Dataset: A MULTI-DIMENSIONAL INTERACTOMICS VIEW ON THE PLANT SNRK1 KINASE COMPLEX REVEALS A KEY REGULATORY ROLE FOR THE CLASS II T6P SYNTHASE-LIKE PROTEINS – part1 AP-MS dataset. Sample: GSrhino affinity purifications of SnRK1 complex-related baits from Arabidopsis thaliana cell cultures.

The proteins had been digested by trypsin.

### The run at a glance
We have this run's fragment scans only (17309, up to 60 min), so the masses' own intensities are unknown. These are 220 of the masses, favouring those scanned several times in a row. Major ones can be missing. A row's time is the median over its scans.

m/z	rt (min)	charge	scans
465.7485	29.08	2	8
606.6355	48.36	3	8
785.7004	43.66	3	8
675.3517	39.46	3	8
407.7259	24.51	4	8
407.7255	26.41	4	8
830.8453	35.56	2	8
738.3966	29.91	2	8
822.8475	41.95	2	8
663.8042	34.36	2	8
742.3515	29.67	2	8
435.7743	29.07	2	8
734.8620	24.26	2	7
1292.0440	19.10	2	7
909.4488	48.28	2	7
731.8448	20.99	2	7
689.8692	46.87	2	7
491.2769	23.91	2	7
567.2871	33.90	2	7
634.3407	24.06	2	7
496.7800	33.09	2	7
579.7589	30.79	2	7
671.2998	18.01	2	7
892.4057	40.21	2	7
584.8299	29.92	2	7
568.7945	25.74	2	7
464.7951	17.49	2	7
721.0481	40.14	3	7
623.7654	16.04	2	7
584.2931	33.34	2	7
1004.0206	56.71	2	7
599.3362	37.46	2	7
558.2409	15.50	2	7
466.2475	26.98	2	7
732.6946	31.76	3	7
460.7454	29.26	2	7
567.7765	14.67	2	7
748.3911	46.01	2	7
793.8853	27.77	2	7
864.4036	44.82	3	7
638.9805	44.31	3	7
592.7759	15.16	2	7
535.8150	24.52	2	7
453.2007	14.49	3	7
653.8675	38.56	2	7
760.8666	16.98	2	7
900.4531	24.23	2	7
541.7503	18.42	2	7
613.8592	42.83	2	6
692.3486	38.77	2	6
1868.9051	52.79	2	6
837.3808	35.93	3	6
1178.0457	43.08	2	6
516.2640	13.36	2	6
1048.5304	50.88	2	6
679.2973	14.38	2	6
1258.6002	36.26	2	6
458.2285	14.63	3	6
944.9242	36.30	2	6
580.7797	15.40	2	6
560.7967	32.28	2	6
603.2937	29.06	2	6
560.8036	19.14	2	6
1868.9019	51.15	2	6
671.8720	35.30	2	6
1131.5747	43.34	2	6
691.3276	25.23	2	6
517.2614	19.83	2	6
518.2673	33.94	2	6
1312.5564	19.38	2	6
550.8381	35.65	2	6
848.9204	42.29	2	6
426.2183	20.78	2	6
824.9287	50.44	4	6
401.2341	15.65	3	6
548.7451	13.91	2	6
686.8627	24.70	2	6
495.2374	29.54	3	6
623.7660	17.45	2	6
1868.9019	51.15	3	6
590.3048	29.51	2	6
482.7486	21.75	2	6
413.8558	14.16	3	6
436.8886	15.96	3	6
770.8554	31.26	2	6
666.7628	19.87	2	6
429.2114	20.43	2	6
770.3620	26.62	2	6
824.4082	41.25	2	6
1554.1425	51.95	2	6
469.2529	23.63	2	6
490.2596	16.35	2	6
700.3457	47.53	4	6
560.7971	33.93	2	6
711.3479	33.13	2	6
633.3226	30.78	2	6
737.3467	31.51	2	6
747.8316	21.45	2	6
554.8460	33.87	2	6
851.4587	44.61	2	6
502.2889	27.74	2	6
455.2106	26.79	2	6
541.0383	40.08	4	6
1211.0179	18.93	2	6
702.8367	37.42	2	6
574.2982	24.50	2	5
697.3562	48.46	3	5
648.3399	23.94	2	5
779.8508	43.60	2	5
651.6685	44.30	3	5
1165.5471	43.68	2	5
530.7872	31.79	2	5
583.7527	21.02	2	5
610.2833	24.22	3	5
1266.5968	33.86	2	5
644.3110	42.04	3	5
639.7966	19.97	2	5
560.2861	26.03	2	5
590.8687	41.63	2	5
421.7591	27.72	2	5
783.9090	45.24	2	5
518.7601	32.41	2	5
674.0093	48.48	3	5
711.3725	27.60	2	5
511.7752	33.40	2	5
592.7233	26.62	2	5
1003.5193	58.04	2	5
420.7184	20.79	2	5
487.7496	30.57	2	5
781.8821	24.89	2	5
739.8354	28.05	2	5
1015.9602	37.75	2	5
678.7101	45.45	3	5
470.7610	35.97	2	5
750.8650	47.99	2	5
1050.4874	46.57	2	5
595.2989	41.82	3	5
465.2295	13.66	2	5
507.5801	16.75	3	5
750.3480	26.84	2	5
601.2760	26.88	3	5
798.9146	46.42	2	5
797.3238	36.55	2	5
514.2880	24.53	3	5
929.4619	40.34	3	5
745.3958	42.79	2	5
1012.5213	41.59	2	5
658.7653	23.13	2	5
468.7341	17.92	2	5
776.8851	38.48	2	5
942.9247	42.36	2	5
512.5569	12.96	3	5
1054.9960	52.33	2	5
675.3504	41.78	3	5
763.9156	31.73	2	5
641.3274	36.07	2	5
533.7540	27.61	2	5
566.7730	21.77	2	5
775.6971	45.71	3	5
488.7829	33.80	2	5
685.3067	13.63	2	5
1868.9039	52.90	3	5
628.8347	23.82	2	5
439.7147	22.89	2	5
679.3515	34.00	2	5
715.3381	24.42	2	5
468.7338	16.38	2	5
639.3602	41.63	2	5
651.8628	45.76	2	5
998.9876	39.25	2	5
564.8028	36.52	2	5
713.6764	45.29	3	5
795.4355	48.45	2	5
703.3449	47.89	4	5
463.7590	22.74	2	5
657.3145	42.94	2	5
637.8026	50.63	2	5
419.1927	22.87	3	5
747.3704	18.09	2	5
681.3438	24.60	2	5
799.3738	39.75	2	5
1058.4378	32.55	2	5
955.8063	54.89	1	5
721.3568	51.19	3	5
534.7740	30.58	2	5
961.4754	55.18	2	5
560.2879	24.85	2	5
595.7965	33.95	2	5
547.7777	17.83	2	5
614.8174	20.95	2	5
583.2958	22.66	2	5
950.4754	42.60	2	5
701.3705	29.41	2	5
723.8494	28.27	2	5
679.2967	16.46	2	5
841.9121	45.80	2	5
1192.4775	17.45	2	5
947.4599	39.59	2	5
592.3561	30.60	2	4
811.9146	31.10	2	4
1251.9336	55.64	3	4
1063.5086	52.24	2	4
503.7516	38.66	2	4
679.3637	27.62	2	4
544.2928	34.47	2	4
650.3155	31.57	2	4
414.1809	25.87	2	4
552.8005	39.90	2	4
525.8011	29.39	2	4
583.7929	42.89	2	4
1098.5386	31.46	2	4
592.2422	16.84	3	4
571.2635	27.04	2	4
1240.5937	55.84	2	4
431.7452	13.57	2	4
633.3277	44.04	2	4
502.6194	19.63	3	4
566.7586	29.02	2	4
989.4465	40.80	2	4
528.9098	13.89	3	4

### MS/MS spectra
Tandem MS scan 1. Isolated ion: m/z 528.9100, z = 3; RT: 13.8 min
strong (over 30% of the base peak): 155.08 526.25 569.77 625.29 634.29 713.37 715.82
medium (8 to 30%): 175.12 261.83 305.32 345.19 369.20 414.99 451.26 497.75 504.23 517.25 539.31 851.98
Assignment: GPYESGSGHSSGLGHR
Confidence: 0.99
Other candidates: -
Protein: Hornerin (HRNR, Q86YZ3, Homo sapiens), a common contaminant
Peaks accounted for:
ion	m/z
b2	155.08
y1	175.12
y3	369.20
y10^2	497.75
y11-H2O^2	517.25
y11^2	526.25
y5	539.31
y12^2	569.77
y13-H2O^2	625.29
y13^2	634.29
y7	713.37
y14^2	715.82

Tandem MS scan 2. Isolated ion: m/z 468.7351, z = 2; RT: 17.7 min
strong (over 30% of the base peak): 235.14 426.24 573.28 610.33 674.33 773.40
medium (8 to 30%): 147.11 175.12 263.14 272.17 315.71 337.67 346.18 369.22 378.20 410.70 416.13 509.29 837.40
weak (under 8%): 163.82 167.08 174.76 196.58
Assignment: VYTM(+15.99)GPPR
Confidence: 0.99
Other candidates: -
Peaks accounted for:
ion	m/z
y1	175.12
a2	235.14
b2	263.14
y2	272.17
y6^2	337.67
b3-H2O	346.18
y3	369.22
y4	426.24
y5	573.28
y6-CH4SO	610.33
y6	674.33
y7-CH4SO	773.40
y7	837.40

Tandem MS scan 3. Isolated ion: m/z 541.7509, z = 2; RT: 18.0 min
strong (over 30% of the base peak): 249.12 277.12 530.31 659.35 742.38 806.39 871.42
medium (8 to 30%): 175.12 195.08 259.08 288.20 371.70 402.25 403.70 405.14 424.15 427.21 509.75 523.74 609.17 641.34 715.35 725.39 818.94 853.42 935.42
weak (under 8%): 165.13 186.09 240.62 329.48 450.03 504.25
Assignment: FEM(+15.99)EQNLR
Confidence: 0.99
Other candidates: -
Protein: Keratin, type I cytoskeletal 9 (KRT9, P35527, Homo sapiens) (or a close relative), a common contaminant
Peaks accounted for:
ion	m/z
y1	175.12
a2	249.12
b2	277.12
y2	288.20
y6-CH4SO^2	371.70
y3	402.25
y6^2	403.70
b3	424.15
precursor-CH4SO^2	509.75
y4	530.31
y5-H2O	641.34
y5	659.35
y6-CH4SO	742.38
y6	806.39
y7-CH4SO	871.42
y7	935.42

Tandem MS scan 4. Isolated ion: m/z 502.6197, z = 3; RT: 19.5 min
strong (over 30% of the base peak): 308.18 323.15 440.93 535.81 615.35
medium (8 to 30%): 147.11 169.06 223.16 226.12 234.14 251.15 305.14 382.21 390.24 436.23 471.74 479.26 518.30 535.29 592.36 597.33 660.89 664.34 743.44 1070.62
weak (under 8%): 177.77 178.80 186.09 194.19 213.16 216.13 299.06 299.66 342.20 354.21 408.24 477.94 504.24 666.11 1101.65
Assignment: GQHIVEVKPQGVSK
Confidence: 0.99
Other candidates: -
Protein: Probable alpha,alpha-trehalose-phosphate synthase [UDP-forming] 11 (TPS11, Q9ZV48) (or a close relative)
Peaks accounted for:
ion	m/z
y1	147.11
b2-NH3	169.06
b2	186.09
internal IV	213.16
y2-H2O	216.13
internal HI-CO	223.16
internal PQ	226.12
y2	234.14
internal HI	251.15
y6-NH3^2	299.66
b3-H2O	305.14
y6^2	308.18
b3	323.15
internal KPQ	354.21
b7^2	382.21
y4	390.24
a4	408.24
b4	436.23
y12^3	440.93
internal HIVE	479.26
y5	518.30
b5	535.29
y10^2	535.81
y11^2	592.36
y6-H2O	597.33
y6	615.35
y12^2	660.89
b6	664.34
y7	743.44
y10	1070.62

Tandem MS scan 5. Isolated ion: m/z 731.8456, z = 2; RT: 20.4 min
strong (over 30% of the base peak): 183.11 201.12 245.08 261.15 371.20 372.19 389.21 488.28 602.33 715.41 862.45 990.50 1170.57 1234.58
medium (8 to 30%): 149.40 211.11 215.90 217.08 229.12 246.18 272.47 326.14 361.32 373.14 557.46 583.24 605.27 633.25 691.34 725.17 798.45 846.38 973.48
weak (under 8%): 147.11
Assignment: EVDEQM(+15.99)INVQNK
Confidence: 0.50
Other candidates: EVDEQM(+15.99)LNVQNK (0.50)
Protein: Tubulin beta-7 chain (TUBB7, P29515) (or a close relative)
Peaks accounted for under the best match:
ion	m/z
y1	147.11
a2	201.12
b2-H2O	211.11
internal DE-CO	217.08
b2	229.12
internal DE	245.08
y2	261.15
b3-H2O	326.14
y3-H2O	371.20
y3-NH3	372.19
y3	389.21
y4	488.28
b5-H2O	583.24
y5	602.33
y6	715.41
y7-CH4SO	798.45
y7	862.45
y8-NH3	973.48
y8	990.50
y10-CH4SO	1170.57
y10	1234.58

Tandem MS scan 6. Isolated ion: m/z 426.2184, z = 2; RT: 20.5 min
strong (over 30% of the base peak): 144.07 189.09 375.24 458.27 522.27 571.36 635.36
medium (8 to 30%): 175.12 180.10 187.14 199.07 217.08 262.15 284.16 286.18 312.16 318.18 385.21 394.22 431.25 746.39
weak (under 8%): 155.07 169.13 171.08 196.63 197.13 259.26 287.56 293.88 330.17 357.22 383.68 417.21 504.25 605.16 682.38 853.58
Assignment: DTLM(+15.99)ISR
Confidence: 0.99
Other candidates: -
Peaks accounted for:
ion	m/z
y1	175.12
a2	189.09
b2-H2O	199.07
b2	217.08
y2	262.15
y5-CH4SO^2	286.18
b3-H2O	312.16
y5^2	318.18
b3	330.17
y3-H2O	357.22
y3	375.24
precursor-H2O^2	417.21
y4-CH4SO	458.27
y4	522.27
y5-CH4SO	571.36
y5	635.36

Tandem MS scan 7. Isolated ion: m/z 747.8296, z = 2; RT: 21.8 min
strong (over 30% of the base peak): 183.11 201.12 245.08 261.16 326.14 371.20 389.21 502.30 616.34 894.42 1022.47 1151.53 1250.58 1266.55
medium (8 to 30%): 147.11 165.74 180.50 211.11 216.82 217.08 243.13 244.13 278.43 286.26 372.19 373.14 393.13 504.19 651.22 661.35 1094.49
Assignment: EVDEQM(+15.99)MNIQNK
Confidence: 0.55
Other candidates: EVDEQMM(+15.99)NIQNK (0.45)
Protein: Tubulin beta-4 chain (TUBB4, P24636)
Peaks accounted for under the best match:
ion	m/z
y1	147.11
a2	201.12
b2-H2O	211.11
internal DE-CO	217.08
y2-NH3	244.13
internal DE	245.08
y2	261.16
b3-H2O	326.14
y3-NH3	372.19
internal DEQ	373.14
y3	389.21
internal M(+15.99)MN	393.13
y4	502.30
y5	616.34
y7	894.42
y8	1022.47
y9	1151.53
y10	1266.55

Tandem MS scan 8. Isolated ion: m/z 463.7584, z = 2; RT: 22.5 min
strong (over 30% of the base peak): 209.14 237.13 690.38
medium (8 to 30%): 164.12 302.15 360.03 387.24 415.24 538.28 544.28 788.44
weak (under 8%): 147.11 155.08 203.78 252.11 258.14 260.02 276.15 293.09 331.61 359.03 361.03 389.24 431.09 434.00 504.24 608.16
Assignment: HVPGFIEK
Confidence: 0.95
Other candidates: -
Protein: Peroxiredoxin-2B (PRXIIB, Q9XEX2)
Peaks accounted for:
ion	m/z
y1	147.11
internal PG	155.08
a2	209.14
b2	237.13
y2-H2O	258.14
y2	276.15
internal PGF	302.15
y3	389.24
internal PGFI	415.24
b5	538.28
internal PGFIE	544.28
y6	690.38

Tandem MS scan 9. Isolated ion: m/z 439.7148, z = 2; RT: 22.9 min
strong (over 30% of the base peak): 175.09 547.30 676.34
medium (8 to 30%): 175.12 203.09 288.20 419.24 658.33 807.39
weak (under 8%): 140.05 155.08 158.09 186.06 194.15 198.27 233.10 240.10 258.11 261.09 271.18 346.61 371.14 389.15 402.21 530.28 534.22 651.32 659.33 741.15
Assignment: AMEQMLR
Confidence: 0.99
Other candidates: -
Protein: Probable alpha,alpha-trehalose-phosphate synthase [UDP-forming] 7 (TPS7, Q9LMI0)
Peaks accounted for:
ion	m/z
y1-NH3	158.09
a2	175.09
b2	203.09
internal ME-CO	233.10
internal EQ-H2O	240.10
internal EQ	258.11
internal ME	261.09
y2-NH3	271.18
y2	288.20
internal MEQ-H2O	371.14
internal MEQ	389.15
y3-NH3	402.21
y3	419.24
y4-NH3	530.28
y4	547.30
y5-H2O	658.33
y5	676.34
y6	807.39

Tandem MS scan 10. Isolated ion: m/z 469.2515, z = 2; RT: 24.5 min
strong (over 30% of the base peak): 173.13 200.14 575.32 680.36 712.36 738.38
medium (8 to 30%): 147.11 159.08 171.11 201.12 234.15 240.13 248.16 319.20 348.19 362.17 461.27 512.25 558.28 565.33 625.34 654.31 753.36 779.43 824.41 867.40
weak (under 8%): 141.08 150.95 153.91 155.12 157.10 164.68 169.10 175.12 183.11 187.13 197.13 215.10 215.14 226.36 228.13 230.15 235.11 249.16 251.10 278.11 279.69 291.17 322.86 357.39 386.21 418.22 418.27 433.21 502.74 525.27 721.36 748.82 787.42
Assignment: GTVDFVATK
Confidence: 0.99
Other candidates: -
Protein: Protein transport protein SEC24 B (SEC24B, Q9M291)
Peaks accounted for:
ion	m/z
y1	147.11
b2	159.08
y4-NH3^2	201.12
a3	230.15
b3-H2O	240.13
y2	248.16
y3	319.20
internal VDF	362.17
y4	418.27
y5	565.33
y6	680.36
y7	779.43
Probable co-eluting peptide: SLYNLGGSK (2+), giving y2 234.15, y3 291.17, y4 348.19, y5 461.27, y6 575.32, y7 738.38

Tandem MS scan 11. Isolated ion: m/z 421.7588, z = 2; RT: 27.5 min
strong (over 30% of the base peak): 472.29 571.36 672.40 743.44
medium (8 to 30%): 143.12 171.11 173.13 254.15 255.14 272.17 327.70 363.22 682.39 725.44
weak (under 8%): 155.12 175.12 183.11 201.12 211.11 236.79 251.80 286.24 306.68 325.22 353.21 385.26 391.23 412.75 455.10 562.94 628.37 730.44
Assignment: VATVSLPR
Confidence: 0.99
Other candidates: -
Protein: Trypsin (P00761, Sus scrofa), a common contaminant
Peaks accounted for:
ion	m/z
a2	143.12
b2	171.11
internal TV-CO	173.13
y1	175.12
internal TV-H2O	183.11
internal TV	201.12
b3-H2O	254.15
y2-NH3	255.14
y2	272.17
y6-H2O^2	327.70
y7-H2O^2	363.22
y3	385.26
precursor-H2O^2	412.75
y4	472.29
y5	571.36
y6	672.40
y7-H2O	725.44
y7	743.44

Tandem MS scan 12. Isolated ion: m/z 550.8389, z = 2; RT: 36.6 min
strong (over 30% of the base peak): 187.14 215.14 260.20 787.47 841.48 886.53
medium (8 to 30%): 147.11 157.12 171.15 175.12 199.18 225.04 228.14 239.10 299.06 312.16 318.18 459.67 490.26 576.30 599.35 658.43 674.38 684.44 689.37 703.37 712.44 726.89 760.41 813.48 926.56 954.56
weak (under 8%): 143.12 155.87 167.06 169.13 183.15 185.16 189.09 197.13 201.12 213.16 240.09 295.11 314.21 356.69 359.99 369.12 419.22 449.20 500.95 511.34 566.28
Assignment: TLVLALATGNK
Confidence: 0.99
Other candidates: -
Protein: Protein transport protein SEC31 homolog B (SEC31B, Q8L611)
Peaks accounted for:
ion	m/z
y1	147.11
a2	187.14
b2-H2O	197.13
b2	215.14
b3	314.21
y3	318.18
y4	419.22
y5	490.26
y7	674.38
y8	787.47
y9	886.53
b10	954.56

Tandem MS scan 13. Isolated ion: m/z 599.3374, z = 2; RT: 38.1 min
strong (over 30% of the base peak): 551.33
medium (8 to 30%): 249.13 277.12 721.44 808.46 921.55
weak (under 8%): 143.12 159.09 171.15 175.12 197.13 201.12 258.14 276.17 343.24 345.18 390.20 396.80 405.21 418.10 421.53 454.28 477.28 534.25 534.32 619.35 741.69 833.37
Assignment: FEIQLYKTR
Confidence: 0.95
Other candidates: -
Protein: SNF1-related protein kinase catalytic subunit alpha KIN10 (KIN10, Q38997)
Peaks accounted for:
ion	m/z
y1	175.12
a2	249.13
y2	276.17
b2	277.12
b3	390.20
internal QLY	405.21
y6	808.46
y7	921.55

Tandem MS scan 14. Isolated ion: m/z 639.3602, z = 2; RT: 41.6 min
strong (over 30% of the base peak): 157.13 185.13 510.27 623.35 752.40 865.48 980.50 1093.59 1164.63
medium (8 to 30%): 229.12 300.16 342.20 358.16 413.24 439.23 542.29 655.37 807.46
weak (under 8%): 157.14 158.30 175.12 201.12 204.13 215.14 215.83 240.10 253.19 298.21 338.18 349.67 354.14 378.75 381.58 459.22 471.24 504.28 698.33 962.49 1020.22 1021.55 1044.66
Assignment: LALDLEIATYR
Confidence: 0.70
Other candidates: LALDIEIATYR (0.30)
Protein: Keratin, type II cytoskeletal 1 (KRT1, P04264, Homo sapiens) (or a close relative), a common contaminant
Peaks accounted for under the best match:
ion	m/z
a2	157.13
y1	175.12
b2	185.13
internal LD-CO	201.12
internal LD	229.12
b3	298.21
internal ALD	300.16
y2	338.18
internal LDL	342.20
internal DLE	358.16
b4	413.24
y3	439.23
internal LDLE	471.24
y4	510.27
y5	623.35
b6	655.37
y6	752.40
y7	865.48
y8-H2O	962.49
y8	980.50
y9	1093.59
y10	1164.63

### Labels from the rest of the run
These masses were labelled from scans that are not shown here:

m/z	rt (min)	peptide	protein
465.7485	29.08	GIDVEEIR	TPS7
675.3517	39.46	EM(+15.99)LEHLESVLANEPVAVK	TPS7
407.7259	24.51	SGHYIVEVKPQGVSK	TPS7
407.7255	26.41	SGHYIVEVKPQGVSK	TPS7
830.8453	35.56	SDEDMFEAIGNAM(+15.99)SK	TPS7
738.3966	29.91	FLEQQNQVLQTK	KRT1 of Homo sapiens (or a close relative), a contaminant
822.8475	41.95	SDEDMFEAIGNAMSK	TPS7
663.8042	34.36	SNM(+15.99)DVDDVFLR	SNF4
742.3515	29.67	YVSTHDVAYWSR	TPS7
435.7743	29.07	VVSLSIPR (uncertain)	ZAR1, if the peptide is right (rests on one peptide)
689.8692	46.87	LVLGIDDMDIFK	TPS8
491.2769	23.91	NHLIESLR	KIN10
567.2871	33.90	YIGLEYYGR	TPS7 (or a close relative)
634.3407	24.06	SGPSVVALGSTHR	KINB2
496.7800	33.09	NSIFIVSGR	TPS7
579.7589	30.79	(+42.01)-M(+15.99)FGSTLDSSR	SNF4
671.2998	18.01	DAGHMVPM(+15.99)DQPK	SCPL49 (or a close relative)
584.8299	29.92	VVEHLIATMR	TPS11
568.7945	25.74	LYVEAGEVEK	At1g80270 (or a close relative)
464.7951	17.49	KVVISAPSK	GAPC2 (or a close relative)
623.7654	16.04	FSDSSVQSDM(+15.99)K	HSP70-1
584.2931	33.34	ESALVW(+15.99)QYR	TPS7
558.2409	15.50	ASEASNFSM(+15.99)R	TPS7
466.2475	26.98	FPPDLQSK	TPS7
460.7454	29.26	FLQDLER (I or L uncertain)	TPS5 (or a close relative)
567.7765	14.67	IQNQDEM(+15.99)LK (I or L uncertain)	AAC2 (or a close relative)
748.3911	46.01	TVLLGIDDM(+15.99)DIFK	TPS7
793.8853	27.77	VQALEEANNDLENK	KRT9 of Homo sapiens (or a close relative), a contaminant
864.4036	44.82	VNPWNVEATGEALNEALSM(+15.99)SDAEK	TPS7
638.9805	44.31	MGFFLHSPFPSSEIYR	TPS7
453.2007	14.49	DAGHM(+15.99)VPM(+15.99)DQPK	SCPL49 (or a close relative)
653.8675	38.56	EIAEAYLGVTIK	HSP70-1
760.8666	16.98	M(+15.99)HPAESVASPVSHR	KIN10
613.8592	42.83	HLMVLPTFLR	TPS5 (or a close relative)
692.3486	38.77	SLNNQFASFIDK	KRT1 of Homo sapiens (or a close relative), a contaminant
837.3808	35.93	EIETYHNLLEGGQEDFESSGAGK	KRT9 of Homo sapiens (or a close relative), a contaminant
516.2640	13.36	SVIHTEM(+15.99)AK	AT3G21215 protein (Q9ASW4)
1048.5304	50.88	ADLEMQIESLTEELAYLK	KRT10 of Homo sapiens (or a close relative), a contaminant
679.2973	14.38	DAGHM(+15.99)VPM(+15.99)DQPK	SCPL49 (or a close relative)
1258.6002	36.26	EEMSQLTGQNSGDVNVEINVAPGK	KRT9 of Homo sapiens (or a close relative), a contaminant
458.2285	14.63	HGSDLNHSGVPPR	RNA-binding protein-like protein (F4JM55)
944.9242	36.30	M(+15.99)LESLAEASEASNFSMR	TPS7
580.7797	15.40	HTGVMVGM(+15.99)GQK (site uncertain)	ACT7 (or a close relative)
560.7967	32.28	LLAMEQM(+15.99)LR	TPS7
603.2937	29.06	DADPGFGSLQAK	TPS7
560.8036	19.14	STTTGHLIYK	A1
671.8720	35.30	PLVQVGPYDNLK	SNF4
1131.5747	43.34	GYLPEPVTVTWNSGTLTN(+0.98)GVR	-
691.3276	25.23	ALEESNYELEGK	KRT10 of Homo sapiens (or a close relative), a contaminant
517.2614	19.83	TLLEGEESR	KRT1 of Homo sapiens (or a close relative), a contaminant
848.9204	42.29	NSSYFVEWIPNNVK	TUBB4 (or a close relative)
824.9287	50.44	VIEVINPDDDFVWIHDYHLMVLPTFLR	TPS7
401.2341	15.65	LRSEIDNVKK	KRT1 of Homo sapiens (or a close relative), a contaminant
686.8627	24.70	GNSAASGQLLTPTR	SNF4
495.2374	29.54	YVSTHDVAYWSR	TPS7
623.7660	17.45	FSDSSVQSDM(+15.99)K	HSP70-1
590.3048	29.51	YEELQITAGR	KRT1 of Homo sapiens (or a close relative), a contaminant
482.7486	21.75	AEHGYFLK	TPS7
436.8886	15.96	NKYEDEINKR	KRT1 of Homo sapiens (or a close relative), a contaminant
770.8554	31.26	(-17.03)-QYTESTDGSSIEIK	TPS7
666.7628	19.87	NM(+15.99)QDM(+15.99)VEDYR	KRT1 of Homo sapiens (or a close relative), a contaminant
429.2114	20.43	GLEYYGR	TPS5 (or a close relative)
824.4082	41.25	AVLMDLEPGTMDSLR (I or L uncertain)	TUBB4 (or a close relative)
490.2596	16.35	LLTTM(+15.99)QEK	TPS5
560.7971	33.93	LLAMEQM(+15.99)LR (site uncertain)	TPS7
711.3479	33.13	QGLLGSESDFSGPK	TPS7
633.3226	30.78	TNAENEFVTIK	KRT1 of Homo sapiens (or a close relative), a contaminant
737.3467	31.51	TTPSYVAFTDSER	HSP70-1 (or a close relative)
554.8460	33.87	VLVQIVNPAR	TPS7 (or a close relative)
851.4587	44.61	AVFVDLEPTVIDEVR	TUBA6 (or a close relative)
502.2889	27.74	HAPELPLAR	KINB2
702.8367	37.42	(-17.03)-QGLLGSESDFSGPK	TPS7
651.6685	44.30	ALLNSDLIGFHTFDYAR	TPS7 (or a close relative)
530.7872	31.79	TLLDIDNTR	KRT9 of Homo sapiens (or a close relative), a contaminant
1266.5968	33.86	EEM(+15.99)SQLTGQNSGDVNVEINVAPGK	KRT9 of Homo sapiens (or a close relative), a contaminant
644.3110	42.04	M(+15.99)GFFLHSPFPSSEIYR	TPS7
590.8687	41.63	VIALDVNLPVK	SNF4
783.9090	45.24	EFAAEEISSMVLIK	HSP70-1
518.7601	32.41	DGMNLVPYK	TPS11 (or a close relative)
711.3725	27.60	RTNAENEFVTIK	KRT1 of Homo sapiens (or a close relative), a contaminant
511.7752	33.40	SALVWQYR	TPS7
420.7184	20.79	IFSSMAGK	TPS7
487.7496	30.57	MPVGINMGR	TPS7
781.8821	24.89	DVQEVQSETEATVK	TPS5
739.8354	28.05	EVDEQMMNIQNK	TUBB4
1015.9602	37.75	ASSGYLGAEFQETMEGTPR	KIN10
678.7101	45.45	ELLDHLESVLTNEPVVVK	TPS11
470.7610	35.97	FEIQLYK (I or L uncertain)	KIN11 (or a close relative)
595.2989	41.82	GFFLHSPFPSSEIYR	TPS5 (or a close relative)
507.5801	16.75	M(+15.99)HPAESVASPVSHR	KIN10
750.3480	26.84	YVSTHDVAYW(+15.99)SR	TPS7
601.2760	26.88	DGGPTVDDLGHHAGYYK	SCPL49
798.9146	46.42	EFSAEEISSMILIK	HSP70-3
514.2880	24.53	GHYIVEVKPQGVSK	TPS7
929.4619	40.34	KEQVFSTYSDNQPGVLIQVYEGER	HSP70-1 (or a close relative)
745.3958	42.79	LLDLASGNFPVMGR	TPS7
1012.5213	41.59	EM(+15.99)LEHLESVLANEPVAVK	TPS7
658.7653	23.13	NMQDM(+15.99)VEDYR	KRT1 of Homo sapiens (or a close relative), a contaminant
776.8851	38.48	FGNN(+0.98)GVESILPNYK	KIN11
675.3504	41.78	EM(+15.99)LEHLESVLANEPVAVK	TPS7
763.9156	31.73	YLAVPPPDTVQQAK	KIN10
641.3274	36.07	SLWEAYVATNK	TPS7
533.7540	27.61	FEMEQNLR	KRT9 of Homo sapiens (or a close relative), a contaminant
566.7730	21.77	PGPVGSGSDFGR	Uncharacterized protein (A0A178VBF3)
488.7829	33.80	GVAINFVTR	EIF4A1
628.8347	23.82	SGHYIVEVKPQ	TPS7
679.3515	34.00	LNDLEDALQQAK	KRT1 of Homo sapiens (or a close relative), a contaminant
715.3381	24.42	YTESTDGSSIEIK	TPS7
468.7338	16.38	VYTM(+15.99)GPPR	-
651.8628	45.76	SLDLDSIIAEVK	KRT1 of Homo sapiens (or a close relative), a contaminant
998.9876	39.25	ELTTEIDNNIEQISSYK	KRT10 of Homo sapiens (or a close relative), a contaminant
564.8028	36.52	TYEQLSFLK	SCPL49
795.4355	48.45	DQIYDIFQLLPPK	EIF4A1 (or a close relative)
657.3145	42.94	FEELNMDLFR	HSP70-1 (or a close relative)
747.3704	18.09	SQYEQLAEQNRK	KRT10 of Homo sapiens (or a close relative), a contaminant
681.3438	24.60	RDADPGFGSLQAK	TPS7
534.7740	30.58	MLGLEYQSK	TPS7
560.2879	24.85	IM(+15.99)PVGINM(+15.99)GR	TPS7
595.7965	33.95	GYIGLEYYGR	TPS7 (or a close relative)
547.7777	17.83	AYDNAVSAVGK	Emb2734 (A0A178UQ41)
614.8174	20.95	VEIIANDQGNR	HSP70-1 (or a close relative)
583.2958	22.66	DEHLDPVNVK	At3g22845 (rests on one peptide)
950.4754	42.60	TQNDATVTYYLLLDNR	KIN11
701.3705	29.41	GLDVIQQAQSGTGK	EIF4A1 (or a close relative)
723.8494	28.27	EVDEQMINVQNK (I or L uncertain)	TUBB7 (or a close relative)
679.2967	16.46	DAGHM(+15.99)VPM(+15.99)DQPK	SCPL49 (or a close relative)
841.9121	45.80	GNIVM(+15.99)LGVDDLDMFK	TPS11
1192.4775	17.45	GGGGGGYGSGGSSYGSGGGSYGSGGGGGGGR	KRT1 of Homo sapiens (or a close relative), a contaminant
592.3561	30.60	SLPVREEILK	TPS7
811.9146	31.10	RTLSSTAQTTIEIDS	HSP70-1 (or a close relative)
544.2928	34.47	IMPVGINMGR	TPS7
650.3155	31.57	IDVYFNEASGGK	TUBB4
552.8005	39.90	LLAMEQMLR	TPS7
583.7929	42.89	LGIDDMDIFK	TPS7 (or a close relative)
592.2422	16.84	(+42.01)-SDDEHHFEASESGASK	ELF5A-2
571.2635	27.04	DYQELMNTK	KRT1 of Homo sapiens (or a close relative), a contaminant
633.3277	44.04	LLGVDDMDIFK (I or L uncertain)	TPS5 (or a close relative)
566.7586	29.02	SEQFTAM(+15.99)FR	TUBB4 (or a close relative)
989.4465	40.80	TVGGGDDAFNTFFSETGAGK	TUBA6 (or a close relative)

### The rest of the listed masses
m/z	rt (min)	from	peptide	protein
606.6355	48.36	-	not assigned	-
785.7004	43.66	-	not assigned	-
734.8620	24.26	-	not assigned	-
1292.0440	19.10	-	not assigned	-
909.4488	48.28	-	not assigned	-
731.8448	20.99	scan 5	EVDEQM(+15.99)INVQNK (I or L uncertain)	TUBB7 (or a close relative)
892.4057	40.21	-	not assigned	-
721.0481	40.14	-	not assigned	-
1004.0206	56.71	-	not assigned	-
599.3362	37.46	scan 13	FEIQLYKTR	KIN10
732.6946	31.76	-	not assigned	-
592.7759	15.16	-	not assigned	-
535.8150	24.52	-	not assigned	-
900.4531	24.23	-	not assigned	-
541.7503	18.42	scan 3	FEM(+15.99)EQNLR	KRT9 of Homo sapiens (or a close relative), a contaminant
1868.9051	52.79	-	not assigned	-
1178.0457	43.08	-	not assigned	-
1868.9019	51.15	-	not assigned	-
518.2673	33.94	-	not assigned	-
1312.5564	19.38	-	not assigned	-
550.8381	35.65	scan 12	TLVLALATGNK	SEC31B
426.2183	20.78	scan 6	DTLM(+15.99)ISR	-
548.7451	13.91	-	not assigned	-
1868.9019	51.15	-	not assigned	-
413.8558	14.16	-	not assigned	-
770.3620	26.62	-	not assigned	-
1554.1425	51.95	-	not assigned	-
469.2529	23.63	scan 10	GTVDFVATK	SEC24B
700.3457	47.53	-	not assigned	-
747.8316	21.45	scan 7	EVDEQM(+15.99)MNIQNK (site uncertain)	TUBB4
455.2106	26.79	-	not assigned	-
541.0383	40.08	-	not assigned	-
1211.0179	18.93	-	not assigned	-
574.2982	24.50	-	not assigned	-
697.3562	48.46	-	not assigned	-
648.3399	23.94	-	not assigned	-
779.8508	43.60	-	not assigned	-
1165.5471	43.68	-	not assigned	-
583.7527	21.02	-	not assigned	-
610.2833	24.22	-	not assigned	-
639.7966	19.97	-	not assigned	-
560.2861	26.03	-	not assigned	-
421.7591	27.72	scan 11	VATVSLPR	Trypsin (P00761) of Sus scrofa, a contaminant
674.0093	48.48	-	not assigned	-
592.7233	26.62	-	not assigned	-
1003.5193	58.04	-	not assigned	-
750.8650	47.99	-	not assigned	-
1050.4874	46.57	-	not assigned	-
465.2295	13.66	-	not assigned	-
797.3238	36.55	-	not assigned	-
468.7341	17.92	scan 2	VYTM(+15.99)GPPR	-
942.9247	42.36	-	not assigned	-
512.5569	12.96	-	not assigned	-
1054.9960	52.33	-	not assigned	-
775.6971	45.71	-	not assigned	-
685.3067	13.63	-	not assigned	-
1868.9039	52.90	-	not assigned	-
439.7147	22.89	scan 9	AMEQMLR	TPS7
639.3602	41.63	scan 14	LALDLEIATYR (I or L uncertain)	KRT1 of Homo sapiens (or a close relative), a contaminant
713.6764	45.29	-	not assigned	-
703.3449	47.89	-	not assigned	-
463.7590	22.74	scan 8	HVPGFIEK	PRXIIB
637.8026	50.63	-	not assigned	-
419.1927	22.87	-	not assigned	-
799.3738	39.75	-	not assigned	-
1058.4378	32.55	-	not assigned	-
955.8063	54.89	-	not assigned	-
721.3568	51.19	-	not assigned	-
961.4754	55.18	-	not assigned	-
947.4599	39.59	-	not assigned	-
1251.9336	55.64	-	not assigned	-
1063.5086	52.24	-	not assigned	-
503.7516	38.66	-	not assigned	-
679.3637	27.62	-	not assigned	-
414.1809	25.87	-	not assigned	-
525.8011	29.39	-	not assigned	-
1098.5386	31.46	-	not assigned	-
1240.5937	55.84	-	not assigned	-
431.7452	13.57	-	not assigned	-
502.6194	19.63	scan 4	GQHIVEVKPQGVSK	TPS11 (or a close relative)
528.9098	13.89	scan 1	GPYESGSGHSSGLGHR	HRNR of Homo sapiens, a contaminant

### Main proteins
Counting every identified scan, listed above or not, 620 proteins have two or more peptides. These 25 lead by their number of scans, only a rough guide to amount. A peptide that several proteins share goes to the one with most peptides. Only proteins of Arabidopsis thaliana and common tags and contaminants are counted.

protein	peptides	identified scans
Probable alpha,alpha-trehalose-phosphate synthase [UDP-forming] 7 (TPS7, Q9LMI0)	168	1202
Keratin, type II cytoskeletal 1 (KRT1, P04264, Homo sapiens), a common contaminant	48	209
Probable alpha,alpha-trehalose-phosphate synthase [UDP-forming] 11 (TPS11, Q9ZV48)	65	208
Heat shock 70 kDa protein 1 (HSP70-1, P22953)	44	191
Alpha,alpha-trehalose-phosphate synthase [UDP-forming] 5 (TPS5, O23617)	69	180
Keratin, type I cytoskeletal 10 (KRT10, P13645, Homo sapiens), a common contaminant	34	137
Keratin, type I cytoskeletal 9 (KRT9, P35527, Homo sapiens), a common contaminant	30	133
Tubulin beta-4 chain (TUBB4, P24636)	41	121
Sucrose nonfermenting 4-like protein (SNF4, Q944A6)	36	100
SNF1-related protein kinase catalytic subunit alpha KIN10 (KIN10, Q38997)	28	100
Serine carboxypeptidase-like 49 (SCPL49, P32826)	26	97
SNF1-related protein kinase catalytic subunit alpha KIN11 (KIN11, P92958)	32	84
Elongation factor 2 (LOS1, Q9ASR1)	41	80
Elongation factor 1-alpha 1 (A1, P0DH99)	23	80
Keratin, type II cytoskeletal 2 epidermal (KRT2, P35908, Homo sapiens), a common contaminant	35	72
Chorismate synthase (CBE1, Q56YR0)	34	63
Probable alpha,alpha-trehalose-phosphate synthase [UDP-forming] 9 (TPS9, Q9LRA7)	32	63
Tubulin alpha-6 chain (TUBA6, P29511)	25	63
Eukaryotic initiation factor 4A-1 (EIF4A1, P41376)	28	59
Elongation factor Tu, chloroplastic (TUFA, P17745)	23	59
Water stress and hypersensitive response domain-containing protein (AXX17_At2g41600, A0A178VUS5)	23	55
Heat shock 70 kDa protein 3 (HSP70-3, O65719)	21	55
Probable alpha,alpha-trehalose-phosphate synthase [UDP-forming] 8 (TPS8, Q0WUI9)	19	53
Heat shock 70 kDa protein 9, mitochondrial (HSP70-9, Q8GUM2)	21	39
Probable alpha,alpha-trehalose-phosphate synthase [UDP-forming] 10 (TPS10, O80738)	21	36